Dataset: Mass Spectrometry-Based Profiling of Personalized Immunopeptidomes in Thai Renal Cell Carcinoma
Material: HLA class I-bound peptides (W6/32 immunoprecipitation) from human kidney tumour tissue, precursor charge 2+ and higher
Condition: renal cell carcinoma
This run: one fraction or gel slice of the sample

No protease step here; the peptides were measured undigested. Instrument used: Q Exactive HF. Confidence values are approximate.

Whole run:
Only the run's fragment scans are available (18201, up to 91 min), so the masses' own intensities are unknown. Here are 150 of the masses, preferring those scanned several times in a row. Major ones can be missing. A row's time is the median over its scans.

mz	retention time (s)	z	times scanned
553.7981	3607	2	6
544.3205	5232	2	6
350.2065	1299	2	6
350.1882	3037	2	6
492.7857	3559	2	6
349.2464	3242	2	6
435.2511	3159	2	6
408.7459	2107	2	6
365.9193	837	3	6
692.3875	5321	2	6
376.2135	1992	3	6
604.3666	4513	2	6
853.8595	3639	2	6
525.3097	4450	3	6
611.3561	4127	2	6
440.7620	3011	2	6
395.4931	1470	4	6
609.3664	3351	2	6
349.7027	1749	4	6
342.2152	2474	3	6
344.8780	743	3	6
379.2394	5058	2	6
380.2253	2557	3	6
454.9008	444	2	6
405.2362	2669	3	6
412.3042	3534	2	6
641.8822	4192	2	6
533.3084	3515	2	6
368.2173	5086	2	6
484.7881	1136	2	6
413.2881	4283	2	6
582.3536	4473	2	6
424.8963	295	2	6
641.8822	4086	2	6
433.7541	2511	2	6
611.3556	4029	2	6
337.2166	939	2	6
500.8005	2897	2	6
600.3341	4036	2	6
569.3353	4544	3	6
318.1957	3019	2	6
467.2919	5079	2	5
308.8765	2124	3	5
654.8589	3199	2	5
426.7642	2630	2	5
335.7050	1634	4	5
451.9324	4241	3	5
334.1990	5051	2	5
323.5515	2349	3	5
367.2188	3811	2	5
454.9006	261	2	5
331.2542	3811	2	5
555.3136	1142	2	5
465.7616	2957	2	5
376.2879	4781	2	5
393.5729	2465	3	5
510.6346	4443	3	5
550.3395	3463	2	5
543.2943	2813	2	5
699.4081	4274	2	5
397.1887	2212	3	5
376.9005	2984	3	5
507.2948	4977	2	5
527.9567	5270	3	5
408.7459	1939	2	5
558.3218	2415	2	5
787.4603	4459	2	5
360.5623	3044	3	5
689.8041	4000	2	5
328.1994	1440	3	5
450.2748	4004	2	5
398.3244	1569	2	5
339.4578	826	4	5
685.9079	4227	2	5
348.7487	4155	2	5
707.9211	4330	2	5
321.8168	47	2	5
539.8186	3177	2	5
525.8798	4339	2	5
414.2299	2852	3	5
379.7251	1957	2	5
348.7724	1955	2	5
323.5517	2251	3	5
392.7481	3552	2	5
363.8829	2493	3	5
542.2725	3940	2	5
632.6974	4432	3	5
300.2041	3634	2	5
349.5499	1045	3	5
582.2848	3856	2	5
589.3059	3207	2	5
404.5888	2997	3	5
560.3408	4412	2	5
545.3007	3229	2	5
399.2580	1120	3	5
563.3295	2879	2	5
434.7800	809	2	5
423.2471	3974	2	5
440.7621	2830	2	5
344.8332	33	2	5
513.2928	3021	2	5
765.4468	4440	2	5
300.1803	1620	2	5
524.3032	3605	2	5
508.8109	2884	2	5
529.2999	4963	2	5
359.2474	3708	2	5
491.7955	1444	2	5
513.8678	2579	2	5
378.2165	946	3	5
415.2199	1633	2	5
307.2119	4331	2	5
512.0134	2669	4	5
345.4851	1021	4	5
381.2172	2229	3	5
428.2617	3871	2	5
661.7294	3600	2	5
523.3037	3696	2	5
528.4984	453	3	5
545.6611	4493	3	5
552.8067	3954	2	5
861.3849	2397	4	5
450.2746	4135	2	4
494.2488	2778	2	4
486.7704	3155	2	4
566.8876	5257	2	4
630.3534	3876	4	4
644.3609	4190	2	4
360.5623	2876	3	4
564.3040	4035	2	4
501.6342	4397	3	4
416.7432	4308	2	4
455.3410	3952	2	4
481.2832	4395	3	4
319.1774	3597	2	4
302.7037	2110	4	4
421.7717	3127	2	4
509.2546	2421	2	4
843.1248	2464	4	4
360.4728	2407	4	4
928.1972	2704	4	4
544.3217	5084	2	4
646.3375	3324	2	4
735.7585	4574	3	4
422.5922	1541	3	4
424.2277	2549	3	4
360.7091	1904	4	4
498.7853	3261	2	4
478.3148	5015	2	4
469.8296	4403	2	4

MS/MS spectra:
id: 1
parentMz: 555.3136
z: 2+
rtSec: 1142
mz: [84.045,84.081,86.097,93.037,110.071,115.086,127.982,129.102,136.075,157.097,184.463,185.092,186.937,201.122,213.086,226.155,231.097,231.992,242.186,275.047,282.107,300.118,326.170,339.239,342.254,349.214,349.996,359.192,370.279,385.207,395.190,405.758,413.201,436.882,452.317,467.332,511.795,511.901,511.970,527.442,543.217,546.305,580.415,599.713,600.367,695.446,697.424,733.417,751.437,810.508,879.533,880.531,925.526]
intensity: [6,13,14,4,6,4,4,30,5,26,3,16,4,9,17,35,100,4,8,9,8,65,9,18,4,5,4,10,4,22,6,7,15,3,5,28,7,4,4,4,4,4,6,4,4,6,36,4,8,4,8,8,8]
Peaks accounted for:
y(2)	231.097
y(3)	359.192
y(5)	600.367
y(6)	697.424
y(6)^2	349.214
y(7)	810.508
y(7)^2	405.758
y(8)	925.526
y(9)^2	511.795
b(2)	185.092
b(3)	300.118
b(4)	413.201
b(7)	751.437
b(8)	879.533
y(2)-H2O	213.086
b(3)-H2O	282.107
b(4)-H2O	395.190
b(7)-H2O	733.417
a(2)	157.097
a(4)	385.207
p-H2O^2	546.305
int PK	226.155
int KL	242.186
int PDL	326.170
int LPK	339.239
int KLK	370.279
int PKLK	467.332
imm(K-NH3)	84.081
imm(L/I)	86.097
b(8)+i	880.531
Assignment: SPDLPKLKPD 0.99
Source protein: Albumin (ALB, P02769, Bos taurus), a common contaminant

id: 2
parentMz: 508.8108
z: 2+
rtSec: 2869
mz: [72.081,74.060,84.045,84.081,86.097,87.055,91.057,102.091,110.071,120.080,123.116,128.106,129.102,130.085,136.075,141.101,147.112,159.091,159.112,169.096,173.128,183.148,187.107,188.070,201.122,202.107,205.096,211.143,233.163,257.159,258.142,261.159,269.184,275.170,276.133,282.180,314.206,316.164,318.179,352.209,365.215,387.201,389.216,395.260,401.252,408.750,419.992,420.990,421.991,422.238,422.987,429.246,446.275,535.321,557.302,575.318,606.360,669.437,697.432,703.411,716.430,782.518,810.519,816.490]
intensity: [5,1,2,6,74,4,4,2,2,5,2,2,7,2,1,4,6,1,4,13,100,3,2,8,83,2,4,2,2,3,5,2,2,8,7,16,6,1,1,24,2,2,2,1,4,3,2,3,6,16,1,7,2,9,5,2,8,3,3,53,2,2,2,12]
Peaks accounted for:
y(1)	147.112
y(2)	275.170
y(3)	422.238
y(4)	535.321
y(5)	606.360
y(6)	703.411
y(6)^2	352.209
y(7)	816.490
y(7)^2	408.750
b(2)	201.122
b(3)	314.206
y(1)-H2O	129.102
y(1)-NH3	130.085
y(2)-H2O	257.159
y(2)-NH3	258.142
a(2)	173.128
int PA-CO	141.101
int PA	169.096
int LP-CO	183.148
int LP	211.143
int IF-CO	233.163
int IF	261.159
int FQ	276.133
int LPA	282.180
int IFQ	389.216
int ILPA	395.260
int PAIF	429.246
int PAIFQ	557.302
imm(Q-NH3)	84.045
imm(K-NH3)	84.081
imm(L/I)	86.097
imm(F)	120.080
Assignment: SILPAIFQK 0.99
Source protein: Transmembrane protein 41B (TMEM41B, Q5BJD5)

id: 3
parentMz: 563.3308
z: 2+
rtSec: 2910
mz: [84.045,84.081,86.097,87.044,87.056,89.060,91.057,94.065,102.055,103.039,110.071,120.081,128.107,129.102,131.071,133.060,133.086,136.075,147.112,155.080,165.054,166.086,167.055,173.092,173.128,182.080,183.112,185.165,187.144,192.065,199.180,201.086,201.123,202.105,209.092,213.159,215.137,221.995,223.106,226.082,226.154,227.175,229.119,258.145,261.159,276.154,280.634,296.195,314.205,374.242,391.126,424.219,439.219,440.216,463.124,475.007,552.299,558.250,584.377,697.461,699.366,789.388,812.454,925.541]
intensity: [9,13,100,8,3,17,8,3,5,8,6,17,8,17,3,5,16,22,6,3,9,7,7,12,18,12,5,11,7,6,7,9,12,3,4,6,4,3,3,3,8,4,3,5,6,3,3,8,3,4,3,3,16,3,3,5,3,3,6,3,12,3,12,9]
Peaks accounted for:
y(1)	147.112
y(2)	276.154
y(3)	439.219
y(4)	552.299
y(5)	699.366
y(6)	812.454
y(7)	925.541
b(2)	201.123
b(3)	314.205
y(1)-H2O	129.102
y(2)-H2O	258.145
b(2)-H2O	183.112
b(3)-H2O	296.195
a(2)	173.128
int TI-CO	187.144
int II-CO	199.180
int TI	215.137
int II	227.175
int IF	261.159
int IIF	374.242
int FIY	424.219
imm(E-H2O)	84.045
imm(K-NH3)	84.081
imm(L/I)	86.097
imm(E)	102.055
imm(F)	120.081
imm(Y)	136.075
Assignment: VTIIFIYEK 0.99
Source protein: Basigin (BSG, P35613)

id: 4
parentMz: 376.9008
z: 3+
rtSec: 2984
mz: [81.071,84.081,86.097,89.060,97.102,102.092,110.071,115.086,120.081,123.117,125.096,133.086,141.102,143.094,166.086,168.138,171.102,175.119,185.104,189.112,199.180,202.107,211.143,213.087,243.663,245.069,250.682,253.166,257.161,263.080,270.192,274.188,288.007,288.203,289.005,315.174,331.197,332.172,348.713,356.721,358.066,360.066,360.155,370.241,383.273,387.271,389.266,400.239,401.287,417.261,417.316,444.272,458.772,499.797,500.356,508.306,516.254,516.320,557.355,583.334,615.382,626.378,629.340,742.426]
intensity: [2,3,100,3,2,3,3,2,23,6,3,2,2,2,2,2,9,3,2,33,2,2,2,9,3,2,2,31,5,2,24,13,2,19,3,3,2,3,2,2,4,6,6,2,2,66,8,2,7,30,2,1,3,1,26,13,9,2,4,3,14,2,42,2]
Peaks accounted for:
y(2)	274.188
y(3)	387.271
y(4)	500.356
y(4)^2	250.682
y(5)	615.382
y(6)^2	356.721
y(8)^2	508.306
b(2)	270.192
b(3)	417.261
b(5)	629.340
b(5)^2	315.174
b(6)	742.426
y(2)-NH3	257.161
y(3)-NH3	370.241
y(8)-NH3^2	499.797
b(2)-NH3	253.166
a(3)	389.266
int PD	213.087
int FPD	360.155
int RFPD	516.254
imm(L/I)	86.097
imm(F)	120.081
Assignment: IRFPDILRV 0.99
Source protein: E3 ubiquitin-protein ligase RNF139 (RNF139, Q8WU17)

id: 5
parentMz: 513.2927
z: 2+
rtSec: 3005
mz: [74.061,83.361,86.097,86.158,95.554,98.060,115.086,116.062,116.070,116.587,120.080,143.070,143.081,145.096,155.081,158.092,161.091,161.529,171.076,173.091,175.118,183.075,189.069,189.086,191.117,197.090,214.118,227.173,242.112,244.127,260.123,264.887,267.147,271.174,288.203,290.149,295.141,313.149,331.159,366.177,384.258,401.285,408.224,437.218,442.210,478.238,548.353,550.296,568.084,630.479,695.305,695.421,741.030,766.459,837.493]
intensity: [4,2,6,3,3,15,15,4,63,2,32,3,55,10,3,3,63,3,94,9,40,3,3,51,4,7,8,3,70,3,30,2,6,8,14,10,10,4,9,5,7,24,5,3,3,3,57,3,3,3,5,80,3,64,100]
Peaks accounted for:
y(1)	175.118
y(2)	288.203
y(3)	401.285
y(4)	548.353
y(5)	695.421
y(6)	766.459
y(7)	837.493
b(2)	189.086
b(3)	260.123
b(4)	331.159
y(1)-NH3	158.092
y(2)-NH3	271.174
y(3)-NH3	384.258
b(2)-H2O	171.076
b(3)-H2O	242.112
b(4)-H2O	313.149
a(2)	161.091
int AA-CO	115.086
int AA	143.081
int TA-CO	145.096
int TA-H2O	155.081
int TA	173.091
int LL	227.173
int TAA	244.127
int FF-CO	267.147
int AAF	290.149
int FF	295.141
int AFF	366.177
int FFL	408.224
int AAFF	437.218
imm(T)	74.061
imm(L/I)	86.097
imm(F)	120.080
Assignment: STAAFFLLR 0.99
Source protein: Glucose-6-phosphate exchanger SLC37A4 (SLC37A4, O43826)

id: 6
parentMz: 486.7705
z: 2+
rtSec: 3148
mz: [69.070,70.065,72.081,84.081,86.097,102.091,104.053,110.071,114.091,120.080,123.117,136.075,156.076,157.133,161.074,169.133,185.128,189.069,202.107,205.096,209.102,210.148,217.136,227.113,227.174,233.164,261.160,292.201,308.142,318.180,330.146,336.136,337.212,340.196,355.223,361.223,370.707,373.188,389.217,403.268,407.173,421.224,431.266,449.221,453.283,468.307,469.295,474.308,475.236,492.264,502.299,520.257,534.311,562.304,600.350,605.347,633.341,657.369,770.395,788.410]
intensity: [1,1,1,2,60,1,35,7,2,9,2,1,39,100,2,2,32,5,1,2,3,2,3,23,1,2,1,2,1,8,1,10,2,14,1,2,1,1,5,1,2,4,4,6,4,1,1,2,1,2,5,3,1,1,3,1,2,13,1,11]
Peaks accounted for:
y(1)	156.076
y(2)	227.113
y(3)	340.196
y(4)	453.283
y(5)	600.350
y(6)	657.369
y(7)	788.410
b(2)	185.128
b(4)	373.188
b(5)	520.257
b(6)	633.341
y(2)-H2O	209.102
a(2)	157.133
a(5)	492.264
a(6)	605.347
int MG-CO	161.074
int MG	189.069
int GF	205.096
int IL	227.174
int FI-CO	233.164
int FI	261.160
int GFI	318.180
int MGF	336.136
int GFIL	431.266
int IMGF	449.221
imm(L/I)	86.097
imm(M)	104.053
imm(H)	110.071
imm(F)	120.080
Assignment: AIMGFILAH 0.99
Source protein: Amine oxidase [flavin-containing] B (MAOB, P27338)

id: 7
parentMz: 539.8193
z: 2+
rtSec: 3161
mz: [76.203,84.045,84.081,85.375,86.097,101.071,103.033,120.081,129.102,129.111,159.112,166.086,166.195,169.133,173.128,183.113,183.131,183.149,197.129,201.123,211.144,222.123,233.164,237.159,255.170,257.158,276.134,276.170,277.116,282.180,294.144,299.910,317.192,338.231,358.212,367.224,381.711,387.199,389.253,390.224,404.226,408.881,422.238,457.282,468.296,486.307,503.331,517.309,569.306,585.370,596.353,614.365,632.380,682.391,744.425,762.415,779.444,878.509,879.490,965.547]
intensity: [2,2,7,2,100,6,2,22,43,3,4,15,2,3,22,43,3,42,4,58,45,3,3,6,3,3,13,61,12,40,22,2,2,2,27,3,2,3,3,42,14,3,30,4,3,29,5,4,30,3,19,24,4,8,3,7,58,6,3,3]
Peaks accounted for:
y(1)	166.086
y(2)	294.144
y(3)	422.238
y(4)	569.306
y(5)	682.391
y(6)	779.444
y(6)^2	390.224
y(7)	878.509
y(8)	965.547
b(2)	201.123
b(8)^2	457.282
y(2)-H2O	276.134
y(2)-NH3	277.116
y(3)-H2O	404.226
y(6)-NH3	762.415
y(6)-NH3^2	381.711
b(2)-H2O	183.113
b(3)-H2O	282.180
a(2)	173.128
int VP-CO	169.133
int PI-CO	183.149
int VP	197.129
int PI	211.144
int KQ	257.158
int FK	276.170
int PIF	358.212
int IFK	389.253
int PIFK	486.307
int IFKQ	517.309
int PIFKQ	614.365
imm(Q-NH3)	84.045
imm(K-NH3)	84.081
imm(L/I)	86.097
imm(Q)	101.071
imm(F)	120.081
Assignment: ISVPIFKQF 0.99
Source protein: Vigilin (HDLBP, Q00341)

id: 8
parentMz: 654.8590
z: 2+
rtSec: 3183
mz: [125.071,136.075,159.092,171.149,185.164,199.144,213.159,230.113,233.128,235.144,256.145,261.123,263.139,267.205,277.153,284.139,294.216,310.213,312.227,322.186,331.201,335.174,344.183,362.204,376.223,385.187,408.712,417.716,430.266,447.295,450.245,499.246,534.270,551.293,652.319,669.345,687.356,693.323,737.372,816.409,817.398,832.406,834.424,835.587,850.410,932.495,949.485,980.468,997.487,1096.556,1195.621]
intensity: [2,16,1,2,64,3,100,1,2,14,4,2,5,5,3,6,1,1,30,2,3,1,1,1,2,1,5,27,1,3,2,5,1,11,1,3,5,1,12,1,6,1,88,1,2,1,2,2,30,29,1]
Peaks accounted for:
y(2)	322.186
y(3)	450.245
y(4)	551.293
y(5)	737.372
y(6)	834.424
y(6)^2	417.716
y(7)	997.487
y(7)^2	499.246
y(8)	1096.556
y(9)	1195.621
b(2)	213.159
b(3)	312.227
y(4)-NH3	534.270
y(6)-H2O	816.409
y(6)-NH3	817.398
y(6)-H2O^2	408.712
y(7)-NH3	980.468
b(3)-H2O	294.216
a(2)	185.164
int VV-CO	171.149
int VV	199.144
int TQ	230.113
int YP-CO	233.128
int VY-CO	235.144
int PW-CO	256.145
int YP	261.123
int VY	263.139
int PW	284.139
int VVY	362.204
int PWT	385.187
int PWTQR	669.345
imm(Y)	136.075
imm(W)	159.092
Assignment: LVVYPWTQRF 0.99
Source protein: Hemoglobin subunit delta (HBD, P02042) (or a close relative)

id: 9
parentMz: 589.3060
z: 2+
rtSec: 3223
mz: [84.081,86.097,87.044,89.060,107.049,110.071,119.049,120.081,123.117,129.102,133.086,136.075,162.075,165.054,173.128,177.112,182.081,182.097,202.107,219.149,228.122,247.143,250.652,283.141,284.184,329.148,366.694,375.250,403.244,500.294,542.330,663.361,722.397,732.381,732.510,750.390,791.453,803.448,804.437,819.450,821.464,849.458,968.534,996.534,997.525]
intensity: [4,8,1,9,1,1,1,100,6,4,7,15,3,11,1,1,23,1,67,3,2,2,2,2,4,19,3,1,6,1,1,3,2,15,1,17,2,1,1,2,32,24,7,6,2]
Peaks accounted for:
y(1)	182.081
y(2)	329.148
b(3)	403.244
b(4)	500.294
b(4)^2	250.652
b(5)	663.361
b(6)	750.390
b(7)	849.458
b(8)	996.534
b(6)-H2O	732.381
b(6)-H2O^2	366.694
a(3)	375.250
a(6)	722.397
a(7)	821.464
a(8)	968.534
int VF-CO	219.149
int VF	247.143
imm(F)	120.081
imm(Y)	136.075
Assignment: RVFPYSVFY 0.99
Source protein: NPC intracellular cholesterol transporter 1 (NPC1, O15118)

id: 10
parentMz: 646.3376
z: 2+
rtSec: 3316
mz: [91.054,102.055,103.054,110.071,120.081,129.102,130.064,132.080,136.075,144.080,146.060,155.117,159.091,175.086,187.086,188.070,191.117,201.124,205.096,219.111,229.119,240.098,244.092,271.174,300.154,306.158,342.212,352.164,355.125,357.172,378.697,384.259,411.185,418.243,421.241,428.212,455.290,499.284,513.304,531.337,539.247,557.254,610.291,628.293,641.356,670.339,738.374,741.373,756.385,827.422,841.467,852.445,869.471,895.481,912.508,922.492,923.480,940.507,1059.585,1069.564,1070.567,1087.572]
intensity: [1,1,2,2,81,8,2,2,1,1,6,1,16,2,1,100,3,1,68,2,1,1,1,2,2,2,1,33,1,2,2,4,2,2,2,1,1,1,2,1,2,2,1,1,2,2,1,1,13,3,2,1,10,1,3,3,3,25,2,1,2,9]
Peaks accounted for:
y(1)	205.096
y(2)	352.164
b(3)	271.174
b(4)	384.259
b(5)	513.304
b(6)	641.356
b(7)	756.385
b(7)^2	378.697
b(8)	869.471
b(9)	940.507
b(10)	1087.572
y(1)-H2O	187.086
b(7)-H2O	738.374
b(8)-NH3	852.445
b(9)-H2O	922.492
b(9)-NH3	923.480
b(10)-H2O	1069.564
a(9)	912.508
a(10)	1059.585
int AF-CO	191.117
int DL-CO	201.124
int AF	219.111
int DL	229.119
int QD	244.092
int DLA	300.154
int QDLA	428.212
imm(E)	102.055
imm(F)	120.081
imm(W)	159.091
b(10)-H2O+i	1070.567
Assignment: KAALEQDLAFW 0.99
Source protein: Heme oxygenase 1 (HMOX1, P09601)

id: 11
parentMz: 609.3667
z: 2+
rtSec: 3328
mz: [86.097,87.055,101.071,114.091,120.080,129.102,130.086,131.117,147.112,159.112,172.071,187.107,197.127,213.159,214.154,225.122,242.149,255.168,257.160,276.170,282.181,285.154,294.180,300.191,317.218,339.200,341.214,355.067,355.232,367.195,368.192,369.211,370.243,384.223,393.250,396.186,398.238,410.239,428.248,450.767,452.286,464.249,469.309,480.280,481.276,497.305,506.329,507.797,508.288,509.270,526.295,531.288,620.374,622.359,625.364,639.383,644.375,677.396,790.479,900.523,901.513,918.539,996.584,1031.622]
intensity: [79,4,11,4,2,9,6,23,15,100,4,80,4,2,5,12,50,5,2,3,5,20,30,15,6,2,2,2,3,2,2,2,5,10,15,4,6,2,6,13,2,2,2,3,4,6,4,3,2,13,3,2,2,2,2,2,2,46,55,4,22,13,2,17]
Peaks accounted for:
y(1)	147.112
y(2)	294.180
y(3)	393.250
y(4)	506.329
y(5)	620.374
y(6)	677.396
y(6)^2	339.200
y(7)	790.479
y(8)	918.539
y(9)	1031.622
b(2)	187.107
b(3)	300.191
b(4)	428.248
y(1)-H2O	129.102
y(1)-NH3	130.086
y(2)-H2O	276.170
y(8)-NH3	901.513
y(9)-NH3^2	507.797
b(3)-H2O	282.181
b(4)-H2O	410.239
a(2)	159.112
int GN	172.071
int VL	213.159
int LQ-CO	214.154
int LQ	242.149
int LGN	285.154
int LQL	355.232
int GNIV	384.223
int LGNI	398.238
imm(L/I)	86.097
imm(N)	87.055
imm(Q)	101.071
imm(F)	120.080
Assignment: SVLQLGNIVFK 0.99
Source protein: Myosin-11 (MYH11, P35749)

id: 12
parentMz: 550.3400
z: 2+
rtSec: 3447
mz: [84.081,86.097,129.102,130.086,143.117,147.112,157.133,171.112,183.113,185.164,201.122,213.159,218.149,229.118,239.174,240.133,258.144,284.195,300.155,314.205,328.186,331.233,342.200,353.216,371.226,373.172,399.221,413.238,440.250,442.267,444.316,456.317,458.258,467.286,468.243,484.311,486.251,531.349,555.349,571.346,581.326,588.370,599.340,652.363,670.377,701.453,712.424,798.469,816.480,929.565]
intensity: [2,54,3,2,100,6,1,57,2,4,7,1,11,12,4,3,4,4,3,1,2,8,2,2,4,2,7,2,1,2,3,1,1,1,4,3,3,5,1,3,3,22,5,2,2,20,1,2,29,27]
Peaks accounted for:
y(1)	147.112
y(2)	218.149
y(3)	331.233
y(4)	444.316
y(5)	531.349
y(6)	588.370
y(7)	701.453
y(8)	816.480
y(9)	929.565
b(2)	171.112
b(3)	284.195
b(4)	399.221
y(1)-H2O	129.102
y(1)-NH3	130.086
y(2)-NH3	201.122
y(3)-NH3	314.205
y(6)-NH3	571.346
y(8)-H2O	798.469
a(2)	143.117
a(4)	371.226
int VL-CO	185.164
int VL	213.159
int LD	229.118
int LGS-H2O	240.133
int LGS	258.144
int VLD	328.186
int LDL	342.200
int DLGS	373.172
imm(K-NH3)	84.081
imm(L/I)	86.097
Assignment: AVLDLGSLLAK 0.99
Source protein: Protein FAM149A (FAM149A, A5PLN7)

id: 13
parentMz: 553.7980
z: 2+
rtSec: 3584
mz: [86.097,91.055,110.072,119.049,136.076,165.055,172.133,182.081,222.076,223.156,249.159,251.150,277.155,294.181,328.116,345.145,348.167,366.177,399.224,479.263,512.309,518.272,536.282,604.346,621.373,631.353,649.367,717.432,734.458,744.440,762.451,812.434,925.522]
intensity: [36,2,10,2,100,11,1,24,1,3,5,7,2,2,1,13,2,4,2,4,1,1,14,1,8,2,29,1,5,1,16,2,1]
Peaks accounted for:
y(1)	182.081
y(2)	345.145
b(2)	251.150
b(3)	366.177
b(4)	479.263
b(5)	536.282
b(6)	649.367
b(7)	762.451
b(8)	925.522
b(3)-H2O	348.167
b(5)-H2O	518.272
b(6)-H2O	631.353
b(7)-H2O	744.440
a(2)	223.156
a(6)	621.373
a(7)	734.458
int LY-CO	249.159
int LY	277.155
int LDLG	399.224
imm(L/I)	86.097
imm(H)	110.072
imm(Y)	136.076
Assignment: HLDLGILYY 0.99
Source protein: UDP-N-acetylglucosamine--dolichyl-phosphate N-acetylglucosaminephosphotransferase (DPAGT1, Q9H3H5)

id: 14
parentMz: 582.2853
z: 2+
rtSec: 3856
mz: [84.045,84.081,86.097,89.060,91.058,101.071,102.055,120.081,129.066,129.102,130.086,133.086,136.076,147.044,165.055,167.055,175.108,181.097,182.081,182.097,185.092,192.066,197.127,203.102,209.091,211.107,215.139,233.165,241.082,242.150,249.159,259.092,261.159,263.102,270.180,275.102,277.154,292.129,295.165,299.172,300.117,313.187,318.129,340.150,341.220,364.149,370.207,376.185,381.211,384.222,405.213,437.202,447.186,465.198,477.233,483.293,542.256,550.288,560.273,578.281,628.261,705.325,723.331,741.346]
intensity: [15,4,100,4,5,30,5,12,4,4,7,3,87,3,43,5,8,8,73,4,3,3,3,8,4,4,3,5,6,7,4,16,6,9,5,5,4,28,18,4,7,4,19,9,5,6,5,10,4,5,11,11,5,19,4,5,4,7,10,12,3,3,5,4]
Peaks accounted for:
y(1)	182.081
y(2)	295.165
b(2)	203.102
b(3)	318.129
b(4)	465.198
b(5)	578.281
b(6)	741.346
y(2)-H2O	277.154
y(3)-H2O	405.213
b(2)-H2O	185.092
b(3)-H2O	300.117
b(4)-H2O	447.186
b(5)-H2O	560.273
b(6)-H2O	723.331
a(2)	175.108
a(4)	437.202
a(5)	550.288
int FI-CO	233.165
int QL	242.150
int FI	261.159
int DF	263.102
int YQ	292.129
int TDF	364.149
int DFI	376.185
int TDFI	477.233
imm(Q-NH3)	84.045
imm(L/I)	86.097
imm(Q)	101.071
imm(F)	120.081
imm(Y)	136.076
Assignment: TTDFIYQLY 0.99
Source protein: ATP-dependent 6-phosphofructokinase, platelet type (PFKP, Q01813)

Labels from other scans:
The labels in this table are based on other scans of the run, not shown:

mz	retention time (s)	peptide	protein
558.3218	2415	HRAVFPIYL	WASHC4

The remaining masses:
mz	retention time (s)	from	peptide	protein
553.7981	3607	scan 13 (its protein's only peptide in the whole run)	HLDLGILYY	DPAGT1 (rests on one peptide)
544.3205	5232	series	probably an ethoxylated polymer, in a series with steps of C2H4O	-
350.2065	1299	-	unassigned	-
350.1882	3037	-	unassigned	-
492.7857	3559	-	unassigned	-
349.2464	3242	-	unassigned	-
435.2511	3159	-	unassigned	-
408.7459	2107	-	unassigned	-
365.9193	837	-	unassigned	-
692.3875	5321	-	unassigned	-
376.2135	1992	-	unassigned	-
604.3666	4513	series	probably an ethoxylated polymer, in a series with steps of C2H4O	-
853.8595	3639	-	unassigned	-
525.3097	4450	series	probably an ethoxylated polymer, in a series with steps of C2H4O	-
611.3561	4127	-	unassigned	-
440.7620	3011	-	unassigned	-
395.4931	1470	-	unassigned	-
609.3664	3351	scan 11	SVLQLGNIVFK	MYH11
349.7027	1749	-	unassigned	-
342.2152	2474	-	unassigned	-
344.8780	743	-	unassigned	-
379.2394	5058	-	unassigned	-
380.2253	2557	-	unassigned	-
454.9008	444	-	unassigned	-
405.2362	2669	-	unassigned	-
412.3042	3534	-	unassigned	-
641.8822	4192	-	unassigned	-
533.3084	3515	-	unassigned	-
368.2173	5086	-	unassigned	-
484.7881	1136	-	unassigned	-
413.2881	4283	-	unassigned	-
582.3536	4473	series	probably an ethoxylated polymer, in a series with steps of C2H4O	-
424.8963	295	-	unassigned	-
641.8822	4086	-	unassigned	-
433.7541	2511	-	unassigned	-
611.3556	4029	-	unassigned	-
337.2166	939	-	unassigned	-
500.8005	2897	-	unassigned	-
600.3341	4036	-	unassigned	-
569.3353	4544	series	probably an ethoxylated polymer, in a series with steps of C2H4O	-
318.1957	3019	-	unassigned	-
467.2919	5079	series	probably an ethoxylated polymer, in a series with steps of C2H4O	-
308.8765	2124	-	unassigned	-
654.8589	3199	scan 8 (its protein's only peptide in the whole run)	LVVYPWTQRF	HBD (or a close relative) (rests on one peptide)
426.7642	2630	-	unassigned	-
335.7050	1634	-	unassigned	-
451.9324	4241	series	probably an ethoxylated polymer, in a series with steps of C2H4O	-
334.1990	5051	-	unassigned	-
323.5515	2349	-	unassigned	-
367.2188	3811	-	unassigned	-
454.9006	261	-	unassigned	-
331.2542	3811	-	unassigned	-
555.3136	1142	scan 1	SPDLPKLKPD	ALB of Bos taurus, a contaminant
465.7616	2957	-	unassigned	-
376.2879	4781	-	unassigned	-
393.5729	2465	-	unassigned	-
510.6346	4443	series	probably an ethoxylated polymer, in a series with steps of C2H4O	-
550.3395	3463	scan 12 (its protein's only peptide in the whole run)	AVLDLGSLLAK	FAM149A (rests on one peptide)
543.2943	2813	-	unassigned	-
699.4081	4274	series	probably an ethoxylated polymer, in a series with steps of C2H4O	-
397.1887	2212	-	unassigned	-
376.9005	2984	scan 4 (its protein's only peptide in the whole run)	IRFPDILRV	RNF139 (rests on one peptide)
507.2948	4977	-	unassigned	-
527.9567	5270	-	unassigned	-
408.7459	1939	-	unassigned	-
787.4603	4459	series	probably an ethoxylated polymer, in a series with steps of C2H4O	-
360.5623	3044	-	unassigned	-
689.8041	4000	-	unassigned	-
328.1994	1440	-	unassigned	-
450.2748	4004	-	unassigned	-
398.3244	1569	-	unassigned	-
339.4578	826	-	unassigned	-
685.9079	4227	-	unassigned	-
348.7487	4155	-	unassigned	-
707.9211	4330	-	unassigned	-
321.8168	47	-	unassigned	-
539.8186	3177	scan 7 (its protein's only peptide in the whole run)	ISVPIFKQF	HDLBP (rests on one peptide)
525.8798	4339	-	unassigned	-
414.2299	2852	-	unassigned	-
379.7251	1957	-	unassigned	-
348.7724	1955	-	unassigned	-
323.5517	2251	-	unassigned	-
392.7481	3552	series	probably an ethoxylated polymer, in a series with steps of C2H4O	-
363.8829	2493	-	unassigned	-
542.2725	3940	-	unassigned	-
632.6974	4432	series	probably an ethoxylated polymer, in a series with steps of C2H4O	-
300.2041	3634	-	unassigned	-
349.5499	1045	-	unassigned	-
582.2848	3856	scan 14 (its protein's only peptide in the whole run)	TTDFIYQLY	PFKP (rests on one peptide)
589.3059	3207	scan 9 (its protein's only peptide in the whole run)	RVFPYSVFY	NPC1 (rests on one peptide)
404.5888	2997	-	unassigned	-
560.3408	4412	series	probably an ethoxylated polymer, in a series with steps of C2H4O	-
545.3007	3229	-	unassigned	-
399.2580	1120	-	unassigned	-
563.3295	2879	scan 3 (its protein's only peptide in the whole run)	VTIIFIYEK	BSG (rests on one peptide)
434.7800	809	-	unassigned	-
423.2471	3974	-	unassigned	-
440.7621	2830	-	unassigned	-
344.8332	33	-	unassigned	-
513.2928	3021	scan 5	STAAFFLLR	SLC37A4
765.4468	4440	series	probably an ethoxylated polymer, in a series with steps of C2H4O	-
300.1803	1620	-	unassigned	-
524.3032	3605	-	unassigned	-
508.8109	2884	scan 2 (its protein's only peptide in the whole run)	SILPAIFQK	TMEM41B (rests on one peptide)
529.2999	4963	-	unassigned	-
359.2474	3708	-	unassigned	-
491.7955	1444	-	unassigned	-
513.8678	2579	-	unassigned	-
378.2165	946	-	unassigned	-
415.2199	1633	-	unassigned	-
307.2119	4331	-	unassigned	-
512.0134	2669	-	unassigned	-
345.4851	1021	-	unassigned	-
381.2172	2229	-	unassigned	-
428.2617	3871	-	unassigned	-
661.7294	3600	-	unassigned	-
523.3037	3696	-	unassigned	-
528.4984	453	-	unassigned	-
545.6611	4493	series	probably an ethoxylated polymer, in a series with steps of C2H4O	-
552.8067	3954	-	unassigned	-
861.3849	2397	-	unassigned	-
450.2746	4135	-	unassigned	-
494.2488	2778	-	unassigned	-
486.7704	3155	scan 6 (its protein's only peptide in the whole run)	AIMGFILAH	MAOB (rests on one peptide)
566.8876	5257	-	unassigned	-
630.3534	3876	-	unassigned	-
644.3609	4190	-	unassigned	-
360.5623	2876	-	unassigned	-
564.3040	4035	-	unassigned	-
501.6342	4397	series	probably an ethoxylated polymer, in a series with steps of C2H4O	-
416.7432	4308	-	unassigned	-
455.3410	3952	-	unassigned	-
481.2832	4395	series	probably an ethoxylated polymer, in a series with steps of C2H4O	-
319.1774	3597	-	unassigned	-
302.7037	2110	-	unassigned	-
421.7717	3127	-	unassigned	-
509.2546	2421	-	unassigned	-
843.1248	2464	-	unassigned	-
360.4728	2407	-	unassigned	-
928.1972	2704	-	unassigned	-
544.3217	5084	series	probably an ethoxylated polymer, in a series with steps of C2H4O	-
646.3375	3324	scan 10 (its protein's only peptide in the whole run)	KAALEQDLAFW	HMOX1 (rests on one peptide)
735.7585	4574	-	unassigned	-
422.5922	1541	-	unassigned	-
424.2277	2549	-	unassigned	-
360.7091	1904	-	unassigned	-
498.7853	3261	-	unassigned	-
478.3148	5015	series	probably an ethoxylated polymer, in a series with steps of C2H4O	-
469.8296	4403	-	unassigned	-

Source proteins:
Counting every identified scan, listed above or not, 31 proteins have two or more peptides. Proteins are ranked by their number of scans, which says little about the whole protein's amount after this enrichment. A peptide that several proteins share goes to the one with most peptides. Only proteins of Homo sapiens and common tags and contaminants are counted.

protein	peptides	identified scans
Putative stereocilin-like protein (STRCP1, A6NGW2) (or a close relative)	2	10
Myosin-11 (MYH11, P35749)	3	9
NADH dehydrogenase [ubiquinone] 1 alpha subcomplex subunit 3 (NDUFA3, O95167)	2	9
WASH complex subunit 4 (WASHC4, Q2M389)	2	9
Phospholipid-transporting ATPase ABCA1 (ABCA1, O95477)	4	7
Glucose-6-phosphate exchanger SLC37A4 (SLC37A4, O43826)	2	6
U5 small nuclear ribonucleoprotein 200 kDa helicase (SNRNP200, O75643)	2	6
Polypyrimidine tract-binding protein 3 (PTBP3, O95758) (or a close relative)	2	5
Annexin A1 (ANXA1, P04083)	2	5
Small ribosomal subunit protein uS5 (RPS2, P15880)	2	5
Actin, cytoplasmic 2 (ACTG1, P63261) (or a close relative)	3	4
Unconventional myosin-X (MYO10, Q9HD67)	2	4
Unconventional myosin-IXb (MYO9B, Q13459)	2	4
Thioredoxin-interacting protein (TXNIP, Q9H3M7)	2	4
DNA-dependent protein kinase catalytic subunit (PRKDC, P78527)	2	4
Perilipin-2 (PLIN2, Q99541)	2	4
Albumin (ALB, P02769, Bos taurus), a common contaminant	3	3
Histone H4 (H4C1, P62805)	2	3
Brefeldin A-inhibited guanine nucleotide-exchange protein 1 (ARFGEF1, Q9Y6D6)	2	3
Endoplasmin (HSP90B1, P14625)	2	3
Prolow-density lipoprotein receptor-related protein 1 (LRP1, Q07954)	2	3
Annexin A11 (ANXA11, P50995)	2	3
Nesprin-1 (SYNE1, Q8NF91)	2	3
Apolipoprotein L3 (APOL3, O95236)	2	3
Myosin regulatory light chain 12A (MYL12A, P19105) (or a close relative)	2	3
Very long chain fatty acid elongase 1 (ELOVL1, Q9BW60)	2	3
ATP-binding cassette sub-family C member 4 (ABCC4, O15439)	2	2
Amino acid transporter heavy chain SLC3A1 (SLC3A1, Q07837)	2	2
Alpha-actinin-1 (ACTN1, P12814) (or a close relative)	2	2
Sorting nexin-29 (SNX29, Q8TEQ0)	2	2
Integrin alpha-V (ITGAV, P06756)	2	2